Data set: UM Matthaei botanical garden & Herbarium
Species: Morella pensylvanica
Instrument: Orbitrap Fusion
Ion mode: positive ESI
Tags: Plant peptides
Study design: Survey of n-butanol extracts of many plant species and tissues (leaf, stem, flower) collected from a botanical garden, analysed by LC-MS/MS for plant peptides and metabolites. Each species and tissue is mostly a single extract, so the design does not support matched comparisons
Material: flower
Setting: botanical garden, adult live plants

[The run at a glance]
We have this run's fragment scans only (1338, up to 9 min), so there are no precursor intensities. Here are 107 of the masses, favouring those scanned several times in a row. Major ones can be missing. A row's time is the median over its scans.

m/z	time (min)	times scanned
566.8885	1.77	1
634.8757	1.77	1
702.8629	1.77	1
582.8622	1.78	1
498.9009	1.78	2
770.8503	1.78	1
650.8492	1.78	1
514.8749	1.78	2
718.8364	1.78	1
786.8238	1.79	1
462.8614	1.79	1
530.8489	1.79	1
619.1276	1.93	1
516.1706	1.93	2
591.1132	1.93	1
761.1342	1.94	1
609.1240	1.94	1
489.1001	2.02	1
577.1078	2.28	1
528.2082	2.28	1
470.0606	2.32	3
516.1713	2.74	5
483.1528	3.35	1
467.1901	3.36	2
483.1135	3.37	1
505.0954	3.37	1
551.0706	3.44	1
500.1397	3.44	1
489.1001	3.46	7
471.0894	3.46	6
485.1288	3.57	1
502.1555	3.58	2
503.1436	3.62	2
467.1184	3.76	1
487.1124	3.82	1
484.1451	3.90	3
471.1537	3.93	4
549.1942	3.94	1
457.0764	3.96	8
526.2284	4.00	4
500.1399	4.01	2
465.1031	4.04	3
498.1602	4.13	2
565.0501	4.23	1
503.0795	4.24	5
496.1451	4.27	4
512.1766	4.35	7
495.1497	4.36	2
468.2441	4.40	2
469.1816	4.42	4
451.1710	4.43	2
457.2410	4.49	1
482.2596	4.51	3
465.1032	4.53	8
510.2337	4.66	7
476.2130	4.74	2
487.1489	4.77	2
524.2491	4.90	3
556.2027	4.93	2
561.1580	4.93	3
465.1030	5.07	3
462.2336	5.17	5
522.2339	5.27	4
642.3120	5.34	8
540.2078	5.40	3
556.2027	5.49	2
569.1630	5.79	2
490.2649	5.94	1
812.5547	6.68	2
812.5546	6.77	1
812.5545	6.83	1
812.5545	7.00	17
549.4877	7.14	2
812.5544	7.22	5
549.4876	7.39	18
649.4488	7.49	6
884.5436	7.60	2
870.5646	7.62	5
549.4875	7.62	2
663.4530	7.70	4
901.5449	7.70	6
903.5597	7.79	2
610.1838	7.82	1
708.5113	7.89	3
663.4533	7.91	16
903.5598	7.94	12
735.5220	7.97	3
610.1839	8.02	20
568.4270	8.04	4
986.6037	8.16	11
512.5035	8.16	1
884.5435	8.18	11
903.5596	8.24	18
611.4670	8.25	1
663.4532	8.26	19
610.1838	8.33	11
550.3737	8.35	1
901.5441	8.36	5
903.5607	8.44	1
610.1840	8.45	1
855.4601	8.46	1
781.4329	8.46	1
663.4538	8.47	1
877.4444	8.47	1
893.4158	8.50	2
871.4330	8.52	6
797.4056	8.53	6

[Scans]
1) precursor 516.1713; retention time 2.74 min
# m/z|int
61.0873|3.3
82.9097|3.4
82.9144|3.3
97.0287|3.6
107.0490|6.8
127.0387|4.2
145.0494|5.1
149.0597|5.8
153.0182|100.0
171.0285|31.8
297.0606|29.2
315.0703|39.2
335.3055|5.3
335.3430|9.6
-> C22H30NO13+; most likely C22H26O13 as [M+NH4]+. No structure assigned.
Chance of each structure for C22H26O13 [M+NH4]+: 0.11 CC1=CC(O)C2(O)C=COC(OC3OC(COC(=O)c4cc(O)c(O)c(O)c4)C(O)C(O)C3O)C12 | 0.10 O=C(OCC1OC(OC(CO)C(O)c2ccc(O)cc2)C(O)C(O)C1O)c1cc(O)c(O)c(O)c1 (in silico) | 0.05 COc1cc(OC2OC(COC(=O)c3cc(O)c(O)c(O)c3)C(O)C(O)C2O)cc(OC)c1OC | 0.74 none of these
Peak formulas, by exact mass: 107.0490 C7H7O+ | 127.0387 C6H7O3+ | 145.0494 C6H9O4+ | 149.0597 C9H9O2+ | 153.0182 C7H5O4+ | 171.0285 C7H7O5+ | 297.0606 C13H13O8+ | 315.0703 C13H15O9+

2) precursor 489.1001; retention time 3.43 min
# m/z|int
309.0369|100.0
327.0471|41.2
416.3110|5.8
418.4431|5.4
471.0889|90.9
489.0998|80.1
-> C21H22NaO12+; most likely C21H22O12 as [M+Na]+. No structure assigned.
Peak formulas, by exact mass: 309.0369 C15H10NaO6+ loss of C6H12O6 | 327.0471 C15H12NaO7+ loss of C6H10O5 | 471.0889 C21H20NaO11+ loss of H2O | 489.0998 precursor

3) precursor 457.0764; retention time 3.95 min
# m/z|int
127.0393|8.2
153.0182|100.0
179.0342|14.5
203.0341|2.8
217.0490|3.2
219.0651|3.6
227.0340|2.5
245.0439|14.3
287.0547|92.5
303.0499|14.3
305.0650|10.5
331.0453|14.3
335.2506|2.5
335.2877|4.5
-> C22H17O11+; most likely C22H16O11 as [M+H]+. No structure assigned.
Peak formulas, by exact mass: 127.0393 C6H7O3+ | 153.0182 C7H5O4+ | 179.0342 C9H7O4+ | 245.0439 C13H9O5+ | 287.0547 C15H11O6+ loss of C7H6O5 | 303.0499 C15H11O7+ loss of C7H6O4 | 305.0650 C15H13O7+ loss of C7H4O4 | 331.0453 C16H11O8+ loss of C6H6O3

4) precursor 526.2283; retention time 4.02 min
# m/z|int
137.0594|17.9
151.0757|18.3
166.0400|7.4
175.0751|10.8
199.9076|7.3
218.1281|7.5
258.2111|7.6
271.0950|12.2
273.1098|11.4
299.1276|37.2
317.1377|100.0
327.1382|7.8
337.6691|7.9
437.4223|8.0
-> C25H36NO11+; most likely C25H32O11 as [M+NH4]+. No structure assigned. A better scan would help confirm this.
Chance of each structure for C25H32O11 [M+NH4]+: 0.06 4,7'-Epoxy-3'-methoxy-4',5,9,9'-lignanetetrol 9'-glucoside, COc1cc(C2Oc3c(O)cc(CCCO)cc3C2COC2OC(CO)C(O)C(O)C2O)ccc1O | 0.04 COc1cc(C2Oc3cc(CCCO)ccc3OC2COC2OC(CO)C(O)C(O)C2O)ccc1O (in silico) | 0.90 none of these
Peak formulas, by exact mass: 137.0594 C8H9O2+ | 151.0757 C9H11O2+ | 175.0751 C11H11O2+ | 299.1276 C18H19O4+ | 317.1377 C18H21O5+

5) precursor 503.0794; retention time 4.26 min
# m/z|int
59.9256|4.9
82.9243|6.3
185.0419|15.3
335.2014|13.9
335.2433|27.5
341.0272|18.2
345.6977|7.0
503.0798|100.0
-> C21H20NaO13+; most likely C21H20O13 as [M+Na]+. No structure assigned.

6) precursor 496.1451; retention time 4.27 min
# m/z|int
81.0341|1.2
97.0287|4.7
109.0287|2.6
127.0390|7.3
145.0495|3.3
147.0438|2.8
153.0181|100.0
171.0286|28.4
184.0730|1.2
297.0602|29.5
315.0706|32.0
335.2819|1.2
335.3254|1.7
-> [M+NH4]+ of C22H22O12; a weak lead is O=C(O)C=Cc1ccc(OC2OC(COC(=O)c3cc(O)c(O)c(O)c3)C(O)C(O)C2O)cc1 or something close to it.
Chance of each structure for C22H22O12 [M+NH4]+: 0.34 O=C(O)C=Cc1ccc(OC2OC(COC(=O)c3cc(O)c(O)c(O)c3)C(O)C(O)C2O)cc1 | 0.66 none of these
Peak formulas, by exact mass: 97.0287 C5H5O2+ | 127.0390 C6H7O3+ | 153.0181 C7H5O4+ | 171.0286 C7H7O5+ | 297.0602 C13H13O8+ loss of C9H13NO4 | 315.0706 C13H15O9+ loss of C9H11NO3

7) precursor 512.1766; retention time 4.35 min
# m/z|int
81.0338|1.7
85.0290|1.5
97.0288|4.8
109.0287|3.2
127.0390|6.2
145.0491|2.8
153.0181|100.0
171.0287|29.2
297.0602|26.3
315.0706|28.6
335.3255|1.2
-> C23H30NO12+; most likely C23H26O12 as [M+NH4]+. No structure assigned. Class: Organooxygen compounds.
Chance of each structure for C23H26O12 [M+NH4]+: 0.12 pimentol, C=CCc1cc(OC)c(O)c(OC2OC(COC(=O)c3cc(O)c(O)c(O)c3)C(O)C(O)C2O)c1 | 0.05 COC(=O)CCc1ccc(OC2OC(COC(=O)c3cc(O)c(O)c(O)c3)C(O)C(O)C2O)cc1 | 0.83 none of these
Peak formulas, by exact mass: 97.0288 C5H5O2+ | 127.0390 C6H7O3+ | 153.0181 C7H5O4+ | 171.0287 C7H7O5+ | 297.0602 C13H13O8+ | 315.0706 C13H15O9+ loss of C10H15NO3

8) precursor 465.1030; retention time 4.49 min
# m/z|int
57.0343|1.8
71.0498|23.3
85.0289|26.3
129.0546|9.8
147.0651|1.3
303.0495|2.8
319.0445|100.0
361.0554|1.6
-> Myricitrin, C21H20O12, [M+H]+, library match (level 2). SMILES CC1OC(Oc2c(-c3cc(O)c(O)c(O)c3)oc3cc(O)cc(O)c3c2=O)C(O)C(O)C1O No standard was run, so an isomer is possible. Belongs to Phenylpropanoids and polyketides / Flavonoids.
Peak formulas, by exact mass: 57.0343 C3H5O+ | 71.0498 C4H7O+ | 85.0289 C4H5O2+ | 129.0546 C6H9O3+ | 147.0651 C6H11O4+ | 319.0445 C15H11O8+ loss of C6H10O4 | 361.0554 C17H13O9+ loss of C4H8O3

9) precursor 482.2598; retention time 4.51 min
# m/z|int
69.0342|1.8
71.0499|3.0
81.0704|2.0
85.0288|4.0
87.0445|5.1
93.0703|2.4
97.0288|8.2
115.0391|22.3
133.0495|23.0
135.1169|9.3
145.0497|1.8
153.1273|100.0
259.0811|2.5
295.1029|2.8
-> C21H40NO11+; most likely C21H36O11 as [M+NH4]+. No structure assigned.
Chance of each structure for C21H36O11 [M+NH4]+: 0.13 C=CC1(C)CCC(C(C)(C)OC2OC(COC3OCC(O)(CO)C3O)C(O)C(O)C2O)O1 | 0.04 CC1(C)C2CCC(O)(COC3OC(COC4OCC(O)(CO)C4O)C(O)C(O)C3O)C1C2 | 0.04 CC1(C)OC2(C)CCC1CC2OC1OC(COC2OCC(O)(CO)C2O)C(O)C(O)C1O | 0.04 Linalool oxide D 3-[apiosyl-(1->6)-glucoside], C=CC1(C)CCC(OC2OC(COC3OCC(O)(CO)C3O)C(O)C(O)C2O)C(C)(C)O1 | 0.75 none of these
Peak formulas, by exact mass: 85.0288 C4H5O2+ | 87.0445 C4H7O2+ | 97.0288 C5H5O2+ | 115.0391 C5H7O3+ | 133.0495 C5H9O4+ | 135.1169 C10H15+ | 153.1273 C10H17O+

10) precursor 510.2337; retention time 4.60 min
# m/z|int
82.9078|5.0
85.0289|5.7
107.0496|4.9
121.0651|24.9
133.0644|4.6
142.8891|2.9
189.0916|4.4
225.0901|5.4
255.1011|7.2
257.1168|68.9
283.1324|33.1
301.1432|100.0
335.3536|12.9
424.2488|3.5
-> Level 3: related to the [M+NH4]+ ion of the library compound, COc1ccc(C2Oc3c(OC)cc(CCCO)cc3C2COC2OC(CO)C(O)C(O)C2O)cc1OC, with -C2H4O (-44.0262 Da). That gives C25H32O10 ([M+NH4]+). The formula is firmer than the structure.
Peak formulas, by exact mass: 85.0289 C4H5O2+ | 107.0496 C7H7O+ | 121.0651 C8H9O+ | 133.0644 C9H9O+ | 189.0916 C12H13O2+ | 225.0901 C15H13O2+ | 255.1011 C16H15O3+ | 257.1168 C16H17O3+ | 283.1324 C18H19O3+ | 301.1432 C18H21O4+

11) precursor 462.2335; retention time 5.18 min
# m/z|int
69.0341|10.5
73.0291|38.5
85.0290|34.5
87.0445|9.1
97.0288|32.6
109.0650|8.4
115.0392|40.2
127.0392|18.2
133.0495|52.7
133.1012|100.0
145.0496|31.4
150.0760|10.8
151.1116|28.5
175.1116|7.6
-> C21H36NO10+; most likely C21H32O10 as [M+NH4]+. No structure assigned. Class: Prenol lipids.
Chance of each structure for C21H32O10 [M+NH4]+: 0.15 CC(C)c1ccc(COC2OC(COC3OCC(O)(CO)C3O)C(O)C(O)C2O)cc1 (in silico) | 0.11 CC(C)c1ccc(COC2OC(COC3OCC(O)C(O)C3O)C(O)C(O)C2O)cc1 | 0.74 none of these
Peak formulas, by exact mass: 69.0341 C4H5O+ | 73.0291 C3H5O2+ | 85.0290 C4H5O2+ | 87.0445 C4H7O2+ | 97.0288 C5H5O2+ | 109.0650 C7H9O+ | 115.0392 C5H7O3+ | 127.0392 C6H7O3+ | 133.0495 C5H9O4+ | 133.1012 C10H13+ | 145.0496 C6H9O4+ | 150.0760 C5H12NO4+ | 151.1116 C10H15O+ | 175.1116 C12H15O+

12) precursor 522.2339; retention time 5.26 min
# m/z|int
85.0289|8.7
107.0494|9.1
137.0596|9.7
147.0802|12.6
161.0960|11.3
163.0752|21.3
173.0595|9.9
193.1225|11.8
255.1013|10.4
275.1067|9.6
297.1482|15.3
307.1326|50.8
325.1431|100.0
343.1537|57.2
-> C26H36NO10+; most likely C26H32O10 as [M+NH4]+. No structure assigned. Class: Lignan glycosides.
Peak formulas, by exact mass: 85.0289 C4H5O2+ | 107.0494 C7H7O+ | 137.0596 C8H9O2+ | 147.0802 C10H11O+ | 161.0960 C11H13O+ | 163.0752 C10H11O2+ | 173.0595 C11H9O2+ | 193.1225 C12H17O2+ | 255.1013 C16H15O3+ | 275.1067 C19H15O2+ | 297.1482 C19H21O3+ | 325.1431 C20H21O4+ loss of C6H15NO6 | 343.1537 C20H23O5+ loss of C6H13NO5

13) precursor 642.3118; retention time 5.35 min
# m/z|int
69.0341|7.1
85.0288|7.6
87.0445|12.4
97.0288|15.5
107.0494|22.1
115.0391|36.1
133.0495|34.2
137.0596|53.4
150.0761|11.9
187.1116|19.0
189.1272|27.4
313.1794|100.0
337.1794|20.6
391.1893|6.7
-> C31H48NO13+; most likely C31H44O13 as [M+NH4]+. No structure assigned. Class: Diarylheptanoids.
Peak formulas, by exact mass: 69.0341 C4H5O+ | 85.0288 C4H5O2+ | 87.0445 C4H7O2+ | 97.0288 C5H5O2+ | 107.0494 C7H7O+ | 115.0391 C5H7O3+ | 133.0495 C5H9O4+ | 137.0596 C8H9O2+ | 150.0761 C5H12NO4+ | 187.1116 C13H15O+ | 189.1272 C13H17O+ | 313.1794 C20H25O3+ | 337.1794 C22H25O3+

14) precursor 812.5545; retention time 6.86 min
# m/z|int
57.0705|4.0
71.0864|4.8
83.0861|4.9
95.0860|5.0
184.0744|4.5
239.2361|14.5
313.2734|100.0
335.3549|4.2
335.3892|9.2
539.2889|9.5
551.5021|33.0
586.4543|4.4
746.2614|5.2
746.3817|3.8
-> [M+NH4]+ of SQDG 16:0_16:0, C41H78O12S (rule-based lipid annotation).
Peak formulas, by exact mass: 57.0705 C4H9+ | 71.0864 C5H11+ | 83.0861 C6H11+ | 95.0860 C7H11+ | 239.2361 C16H31O+ | 313.2734 C19H37O3+ | 539.2889 C25H47O10S+ | 551.5021 C35H67O4+

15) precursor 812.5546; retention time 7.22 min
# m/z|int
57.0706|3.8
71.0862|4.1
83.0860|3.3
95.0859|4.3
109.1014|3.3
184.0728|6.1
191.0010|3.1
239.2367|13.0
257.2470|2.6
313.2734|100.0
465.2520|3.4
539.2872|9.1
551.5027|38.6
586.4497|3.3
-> Level 3: SQDG 16:0_16:0 | C41H78O12S | [M+NH4]+.
Peak formulas, by exact mass: 71.0862 C5H11+ | 95.0859 C7H11+ | 239.2367 C16H31O+ | 313.2734 C19H37O3+ | 539.2872 C25H47O10S+ | 551.5027 C35H67O4+

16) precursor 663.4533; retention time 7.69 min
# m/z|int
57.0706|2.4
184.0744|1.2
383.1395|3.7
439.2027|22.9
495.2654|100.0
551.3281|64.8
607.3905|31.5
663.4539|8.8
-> Level 2: Tris(2,4-di-tert-butylphenyl)phosphate | C42H63O4P | [M+H]+ | CC(C)(C)c1ccc(OP(=O)(Oc2ccc(C(C)(C)C)cc2C(C)(C)C)Oc2ccc(C(C)(C)C)cc2C(C)(C)C)c(C(C)(C)C)c1 Isomers are not excluded. Belongs to Organic acids and derivatives / Organic phosphoric acids and derivatives.
Peak formulas, by exact mass: 383.1395 C22H24O4P+ | 439.2027 C26H32O4P+ | 495.2654 C30H40O4P+ loss of C12H24 | 551.3281 C34H48O4P+ loss of C8H16 | 607.3905 C38H56O4P+ loss of C4H8 | 663.4539 precursor

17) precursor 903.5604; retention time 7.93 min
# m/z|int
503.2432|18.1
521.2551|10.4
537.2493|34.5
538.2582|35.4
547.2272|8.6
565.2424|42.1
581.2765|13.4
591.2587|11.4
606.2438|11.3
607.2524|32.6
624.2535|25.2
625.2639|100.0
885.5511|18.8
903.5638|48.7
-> [M+H]+ of C55H74N4O7; a weak lead is C=Cc1c(C)c2cc3nc(c4c5nc(cc6[nH]c(cc1[nH]2)c(C)c6CC)C(C)=C5C(=O)OC4(O)C(=O)OC)C(CCC(=O)OCC=C(C)CCCC(C)CCCC(C)CCCC(C)C)C3C or something close to it. Class: Tetrapyrroles and derivatives.
Peak formulas, by exact mass: 537.2493 C32H33N4O4+ | 538.2582 C34H36NO5+ | 565.2424 C33H33N4O5+ | 581.2765 C34H37N4O5+ | 591.2587 C35H35N4O5+ | 625.2639 C35H37N4O7+ | 885.5511 C55H73N4O6+ loss of H2O | 903.5638 precursor

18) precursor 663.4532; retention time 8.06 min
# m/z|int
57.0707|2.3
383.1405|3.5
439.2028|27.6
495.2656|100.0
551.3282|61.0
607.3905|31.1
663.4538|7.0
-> [M+H]+ of Tris(2,4-di-tert-butylphenyl)phosphate (C42H63O4P); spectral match. CC(C)(C)c1ccc(OP(=O)(Oc2ccc(C(C)(C)C)cc2C(C)(C)C)Oc2ccc(C(C)(C)C)cc2C(C)(C)C)c(C(C)(C)C)c1. Class: Organic acids and derivatives > Organic phosphoric acids and derivatives.
Peak formulas, by exact mass: 383.1405 C22H24O4P+ | 439.2028 C26H32O4P+ | 495.2656 C30H40O4P+ loss of C12H24 | 551.3282 C34H48O4P+ loss of C8H16 | 607.3905 C38H56O4P+ loss of C4H8 | 663.4538 precursor

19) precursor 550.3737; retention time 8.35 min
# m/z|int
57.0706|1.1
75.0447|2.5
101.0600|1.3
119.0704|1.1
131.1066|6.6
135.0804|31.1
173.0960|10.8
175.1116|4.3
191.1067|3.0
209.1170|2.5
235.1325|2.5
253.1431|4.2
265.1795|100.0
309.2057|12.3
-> Tentatively CCCCOCCOCC(O)COc1ccc(C(C)(C)c2ccc(OCC(O)COCCCC)cc2)cc1 (C31H48O7, [M+NH4]+). Class: Benzene and substituted derivatives.
Chance of each structure for C31H48O7 [M+NH4]+: 0.65 CCCCOCCOCC(O)COc1ccc(C(C)(C)c2ccc(OCC(O)COCCCC)cc2)cc1 | 0.03 CC(C)COCCOCC(O)COc1ccc(C(C)(C)c2ccc(OCC(O)COCC(C)C)cc2)cc1 (in silico) | 0.32 none of these
Peak formulas, by exact mass: 131.1066 C7H15O2+ | 135.0804 C9H11O+ | 173.0960 C12H13O+ | 175.1116 C12H15O+ | 253.1431 C14H21O4+ | 265.1795 C16H25O3+ | 309.2057 C18H29O4+

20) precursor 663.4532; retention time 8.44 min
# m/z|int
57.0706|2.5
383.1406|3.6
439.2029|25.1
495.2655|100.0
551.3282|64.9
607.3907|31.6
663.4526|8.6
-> Tris(2,4-di-tert-butylphenyl)phosphate, C42H63O4P, [M+H]+, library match (level 2). SMILES c1(C(C)(C)C)cc(C(C)(C)C)ccc1OP(=O)(Oc1ccc(C(C)(C)C)cc1C(C)(C)C)Oc1ccc(C(C)(C)C)cc1C(C)(C)C No standard was run, so an isomer is possible. (Organic acids and derivatives / Organic phosphoric acids and derivatives).
Peak formulas, by exact mass: 383.1406 C22H24O4P+ | 439.2029 C26H32O4P+ | 495.2655 C30H40O4P+ loss of C12H24 | 551.3282 C34H48O4P+ loss of C8H16 | 607.3907 C38H56O4P+ loss of C4H8 | 663.4526 precursor

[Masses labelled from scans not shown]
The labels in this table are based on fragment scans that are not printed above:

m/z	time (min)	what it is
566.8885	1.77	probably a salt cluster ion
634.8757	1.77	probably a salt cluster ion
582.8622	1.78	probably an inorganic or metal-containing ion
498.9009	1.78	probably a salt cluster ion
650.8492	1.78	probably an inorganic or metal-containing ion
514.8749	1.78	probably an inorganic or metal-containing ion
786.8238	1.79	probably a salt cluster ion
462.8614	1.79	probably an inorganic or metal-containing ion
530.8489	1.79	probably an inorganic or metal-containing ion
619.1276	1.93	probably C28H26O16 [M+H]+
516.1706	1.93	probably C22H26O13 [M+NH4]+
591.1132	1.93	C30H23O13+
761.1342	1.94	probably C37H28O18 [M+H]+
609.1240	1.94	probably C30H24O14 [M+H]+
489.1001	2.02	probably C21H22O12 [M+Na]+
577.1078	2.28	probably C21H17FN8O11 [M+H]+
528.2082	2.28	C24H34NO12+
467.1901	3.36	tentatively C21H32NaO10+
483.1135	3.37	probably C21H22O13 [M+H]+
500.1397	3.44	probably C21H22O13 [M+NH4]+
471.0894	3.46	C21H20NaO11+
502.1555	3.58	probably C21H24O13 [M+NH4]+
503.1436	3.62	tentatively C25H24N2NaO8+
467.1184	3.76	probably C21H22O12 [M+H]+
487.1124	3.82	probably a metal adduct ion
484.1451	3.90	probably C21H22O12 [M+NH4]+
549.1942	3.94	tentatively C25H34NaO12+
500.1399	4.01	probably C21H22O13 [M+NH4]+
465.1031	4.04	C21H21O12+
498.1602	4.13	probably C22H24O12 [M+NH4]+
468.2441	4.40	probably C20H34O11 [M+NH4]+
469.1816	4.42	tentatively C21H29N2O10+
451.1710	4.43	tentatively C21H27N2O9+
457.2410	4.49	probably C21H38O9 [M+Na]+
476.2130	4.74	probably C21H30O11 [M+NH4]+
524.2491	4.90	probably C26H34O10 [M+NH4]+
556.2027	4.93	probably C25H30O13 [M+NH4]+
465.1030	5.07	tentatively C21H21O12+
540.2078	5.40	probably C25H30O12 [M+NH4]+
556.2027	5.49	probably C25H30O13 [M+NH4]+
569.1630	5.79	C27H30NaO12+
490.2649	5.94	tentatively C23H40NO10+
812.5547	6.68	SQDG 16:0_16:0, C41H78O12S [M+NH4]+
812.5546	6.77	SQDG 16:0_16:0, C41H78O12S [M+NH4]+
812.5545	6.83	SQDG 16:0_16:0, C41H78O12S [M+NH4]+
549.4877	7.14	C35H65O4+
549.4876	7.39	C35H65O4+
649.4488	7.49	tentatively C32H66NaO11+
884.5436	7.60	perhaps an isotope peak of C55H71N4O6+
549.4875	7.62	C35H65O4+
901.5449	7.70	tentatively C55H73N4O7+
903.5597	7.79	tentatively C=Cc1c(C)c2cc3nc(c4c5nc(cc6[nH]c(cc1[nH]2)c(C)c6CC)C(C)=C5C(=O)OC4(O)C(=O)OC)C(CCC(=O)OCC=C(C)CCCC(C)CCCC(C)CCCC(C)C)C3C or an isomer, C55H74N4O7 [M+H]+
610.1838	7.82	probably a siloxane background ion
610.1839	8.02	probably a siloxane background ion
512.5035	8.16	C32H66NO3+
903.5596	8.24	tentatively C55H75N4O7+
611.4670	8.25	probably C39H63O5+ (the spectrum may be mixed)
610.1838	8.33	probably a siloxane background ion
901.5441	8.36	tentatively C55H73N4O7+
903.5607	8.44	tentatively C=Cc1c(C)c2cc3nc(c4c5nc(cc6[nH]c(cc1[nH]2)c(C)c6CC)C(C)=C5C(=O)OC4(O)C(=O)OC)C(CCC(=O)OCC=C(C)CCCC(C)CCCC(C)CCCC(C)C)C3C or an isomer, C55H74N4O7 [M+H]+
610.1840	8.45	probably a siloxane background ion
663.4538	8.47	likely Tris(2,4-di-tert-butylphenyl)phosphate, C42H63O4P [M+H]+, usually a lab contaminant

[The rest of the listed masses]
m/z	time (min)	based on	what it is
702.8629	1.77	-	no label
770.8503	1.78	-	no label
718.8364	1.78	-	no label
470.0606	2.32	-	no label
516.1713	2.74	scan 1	probably C22H26O13 [M+NH4]+
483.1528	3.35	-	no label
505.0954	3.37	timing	probably [M+Na]+ of the molecule that gives 483.1135 (C21H22O13)
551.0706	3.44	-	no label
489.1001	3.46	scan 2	probably C21H22O12 [M+Na]+
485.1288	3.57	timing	probably [M+H]+ of the molecule that gives 502.1555 (C21H24O13)
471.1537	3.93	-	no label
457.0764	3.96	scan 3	probably C22H16O11 [M+H]+
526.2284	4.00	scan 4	probably C25H32O11 [M+NH4]+
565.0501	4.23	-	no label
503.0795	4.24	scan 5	probably C21H20O13 [M+Na]+
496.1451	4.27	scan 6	tentatively O=C(O)C=Cc1ccc(OC2OC(COC(=O)c3cc(O)c(O)c(O)c3)C(O)C(O)C2O)cc1 or an isomer, C22H22O12 [M+NH4]+
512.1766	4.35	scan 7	probably C23H26O12 [M+NH4]+
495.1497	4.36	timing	probably [M+H]+ of the molecule that gives 512.1766 (C23H26O12)
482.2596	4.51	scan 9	probably C21H36O11 [M+NH4]+
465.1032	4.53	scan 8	putatively Myricitrin or an isomer, C21H20O12 [M+H]+
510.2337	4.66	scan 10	probably C25H32O10 [M+NH4]+
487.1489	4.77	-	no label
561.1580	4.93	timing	probably [M+Na]+ of the molecule that gives 556.2027 (C25H30O13)
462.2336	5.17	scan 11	probably C21H32O10 [M+NH4]+
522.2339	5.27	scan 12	probably C26H32O10 [M+NH4]+
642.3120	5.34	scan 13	probably C31H44O13 [M+NH4]+
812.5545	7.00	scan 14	SQDG 16:0_16:0, C41H78O12S [M+NH4]+
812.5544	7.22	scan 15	SQDG 16:0_16:0, C41H78O12S [M+NH4]+
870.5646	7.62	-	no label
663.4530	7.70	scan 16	putatively Tris(2,4-di-tert-butylphenyl)phosphate, C42H63O4P [M+H]+, usually a lab contaminant
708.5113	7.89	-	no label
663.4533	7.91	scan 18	putatively Tris(2,4-di-tert-butylphenyl)phosphate, C42H63O4P [M+H]+, usually a lab contaminant
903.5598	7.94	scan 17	tentatively C=Cc1c(C)c2cc3nc(c4c5nc(cc6[nH]c(cc1[nH]2)c(C)c6CC)C(C)=C5C(=O)OC4(O)C(=O)OC)C(CCC(=O)OCC=C(C)CCCC(C)CCCC(C)CCCC(C)C)C3C or an isomer, C55H74N4O7 [M+H]+
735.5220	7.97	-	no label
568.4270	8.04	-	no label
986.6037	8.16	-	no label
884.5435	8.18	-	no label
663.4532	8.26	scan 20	putatively Tris(2,4-di-tert-butylphenyl)phosphate, C42H63O4P [M+H]+, usually a lab contaminant
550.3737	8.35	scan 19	tentatively CCCCOCCOCC(O)COc1ccc(C(C)(C)c2ccc(OCC(O)COCCCC)cc2)cc1, C31H48O7 [M+NH4]+, usually a lab contaminant
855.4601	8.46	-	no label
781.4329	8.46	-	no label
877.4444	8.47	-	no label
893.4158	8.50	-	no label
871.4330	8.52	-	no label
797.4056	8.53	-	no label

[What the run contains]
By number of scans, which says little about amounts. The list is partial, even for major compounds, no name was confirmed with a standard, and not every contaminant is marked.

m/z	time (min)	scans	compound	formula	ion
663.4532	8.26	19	putatively Tris(2,4-di-tert-butylphenyl)phosphate, usually a lab contaminant	C42H63O4P	[M+H]+
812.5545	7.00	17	SQDG 16:0_16:0	C41H78O12S	[M+NH4]+
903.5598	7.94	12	tentatively C=Cc1c(C)c2cc3nc(c4c5nc(cc6[nH]c(cc1[nH]2)c(C)c6CC)C(C)=C5C(=O)OC4(O)C(=O)OC)C(CCC(=O)OCC=C(C)CCCC(C)CCCC(C)CCCC(C)C)C3C or an isomer	C55H74N4O7	[M+H]+
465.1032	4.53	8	putatively Myricitrin or an isomer	C21H20O12	[M+H]+
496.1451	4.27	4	tentatively O=C(O)C=Cc1ccc(OC2OC(COC(=O)c3cc(O)c(O)c(O)c3)C(O)C(O)C2O)cc1 or an isomer	C22H22O12	[M+NH4]+
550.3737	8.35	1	tentatively CCCCOCCOCC(O)COc1ccc(C(C)(C)c2ccc(OCC(O)COCCCC)cc2)cc1, usually a lab contaminant	C31H48O7	[M+NH4]+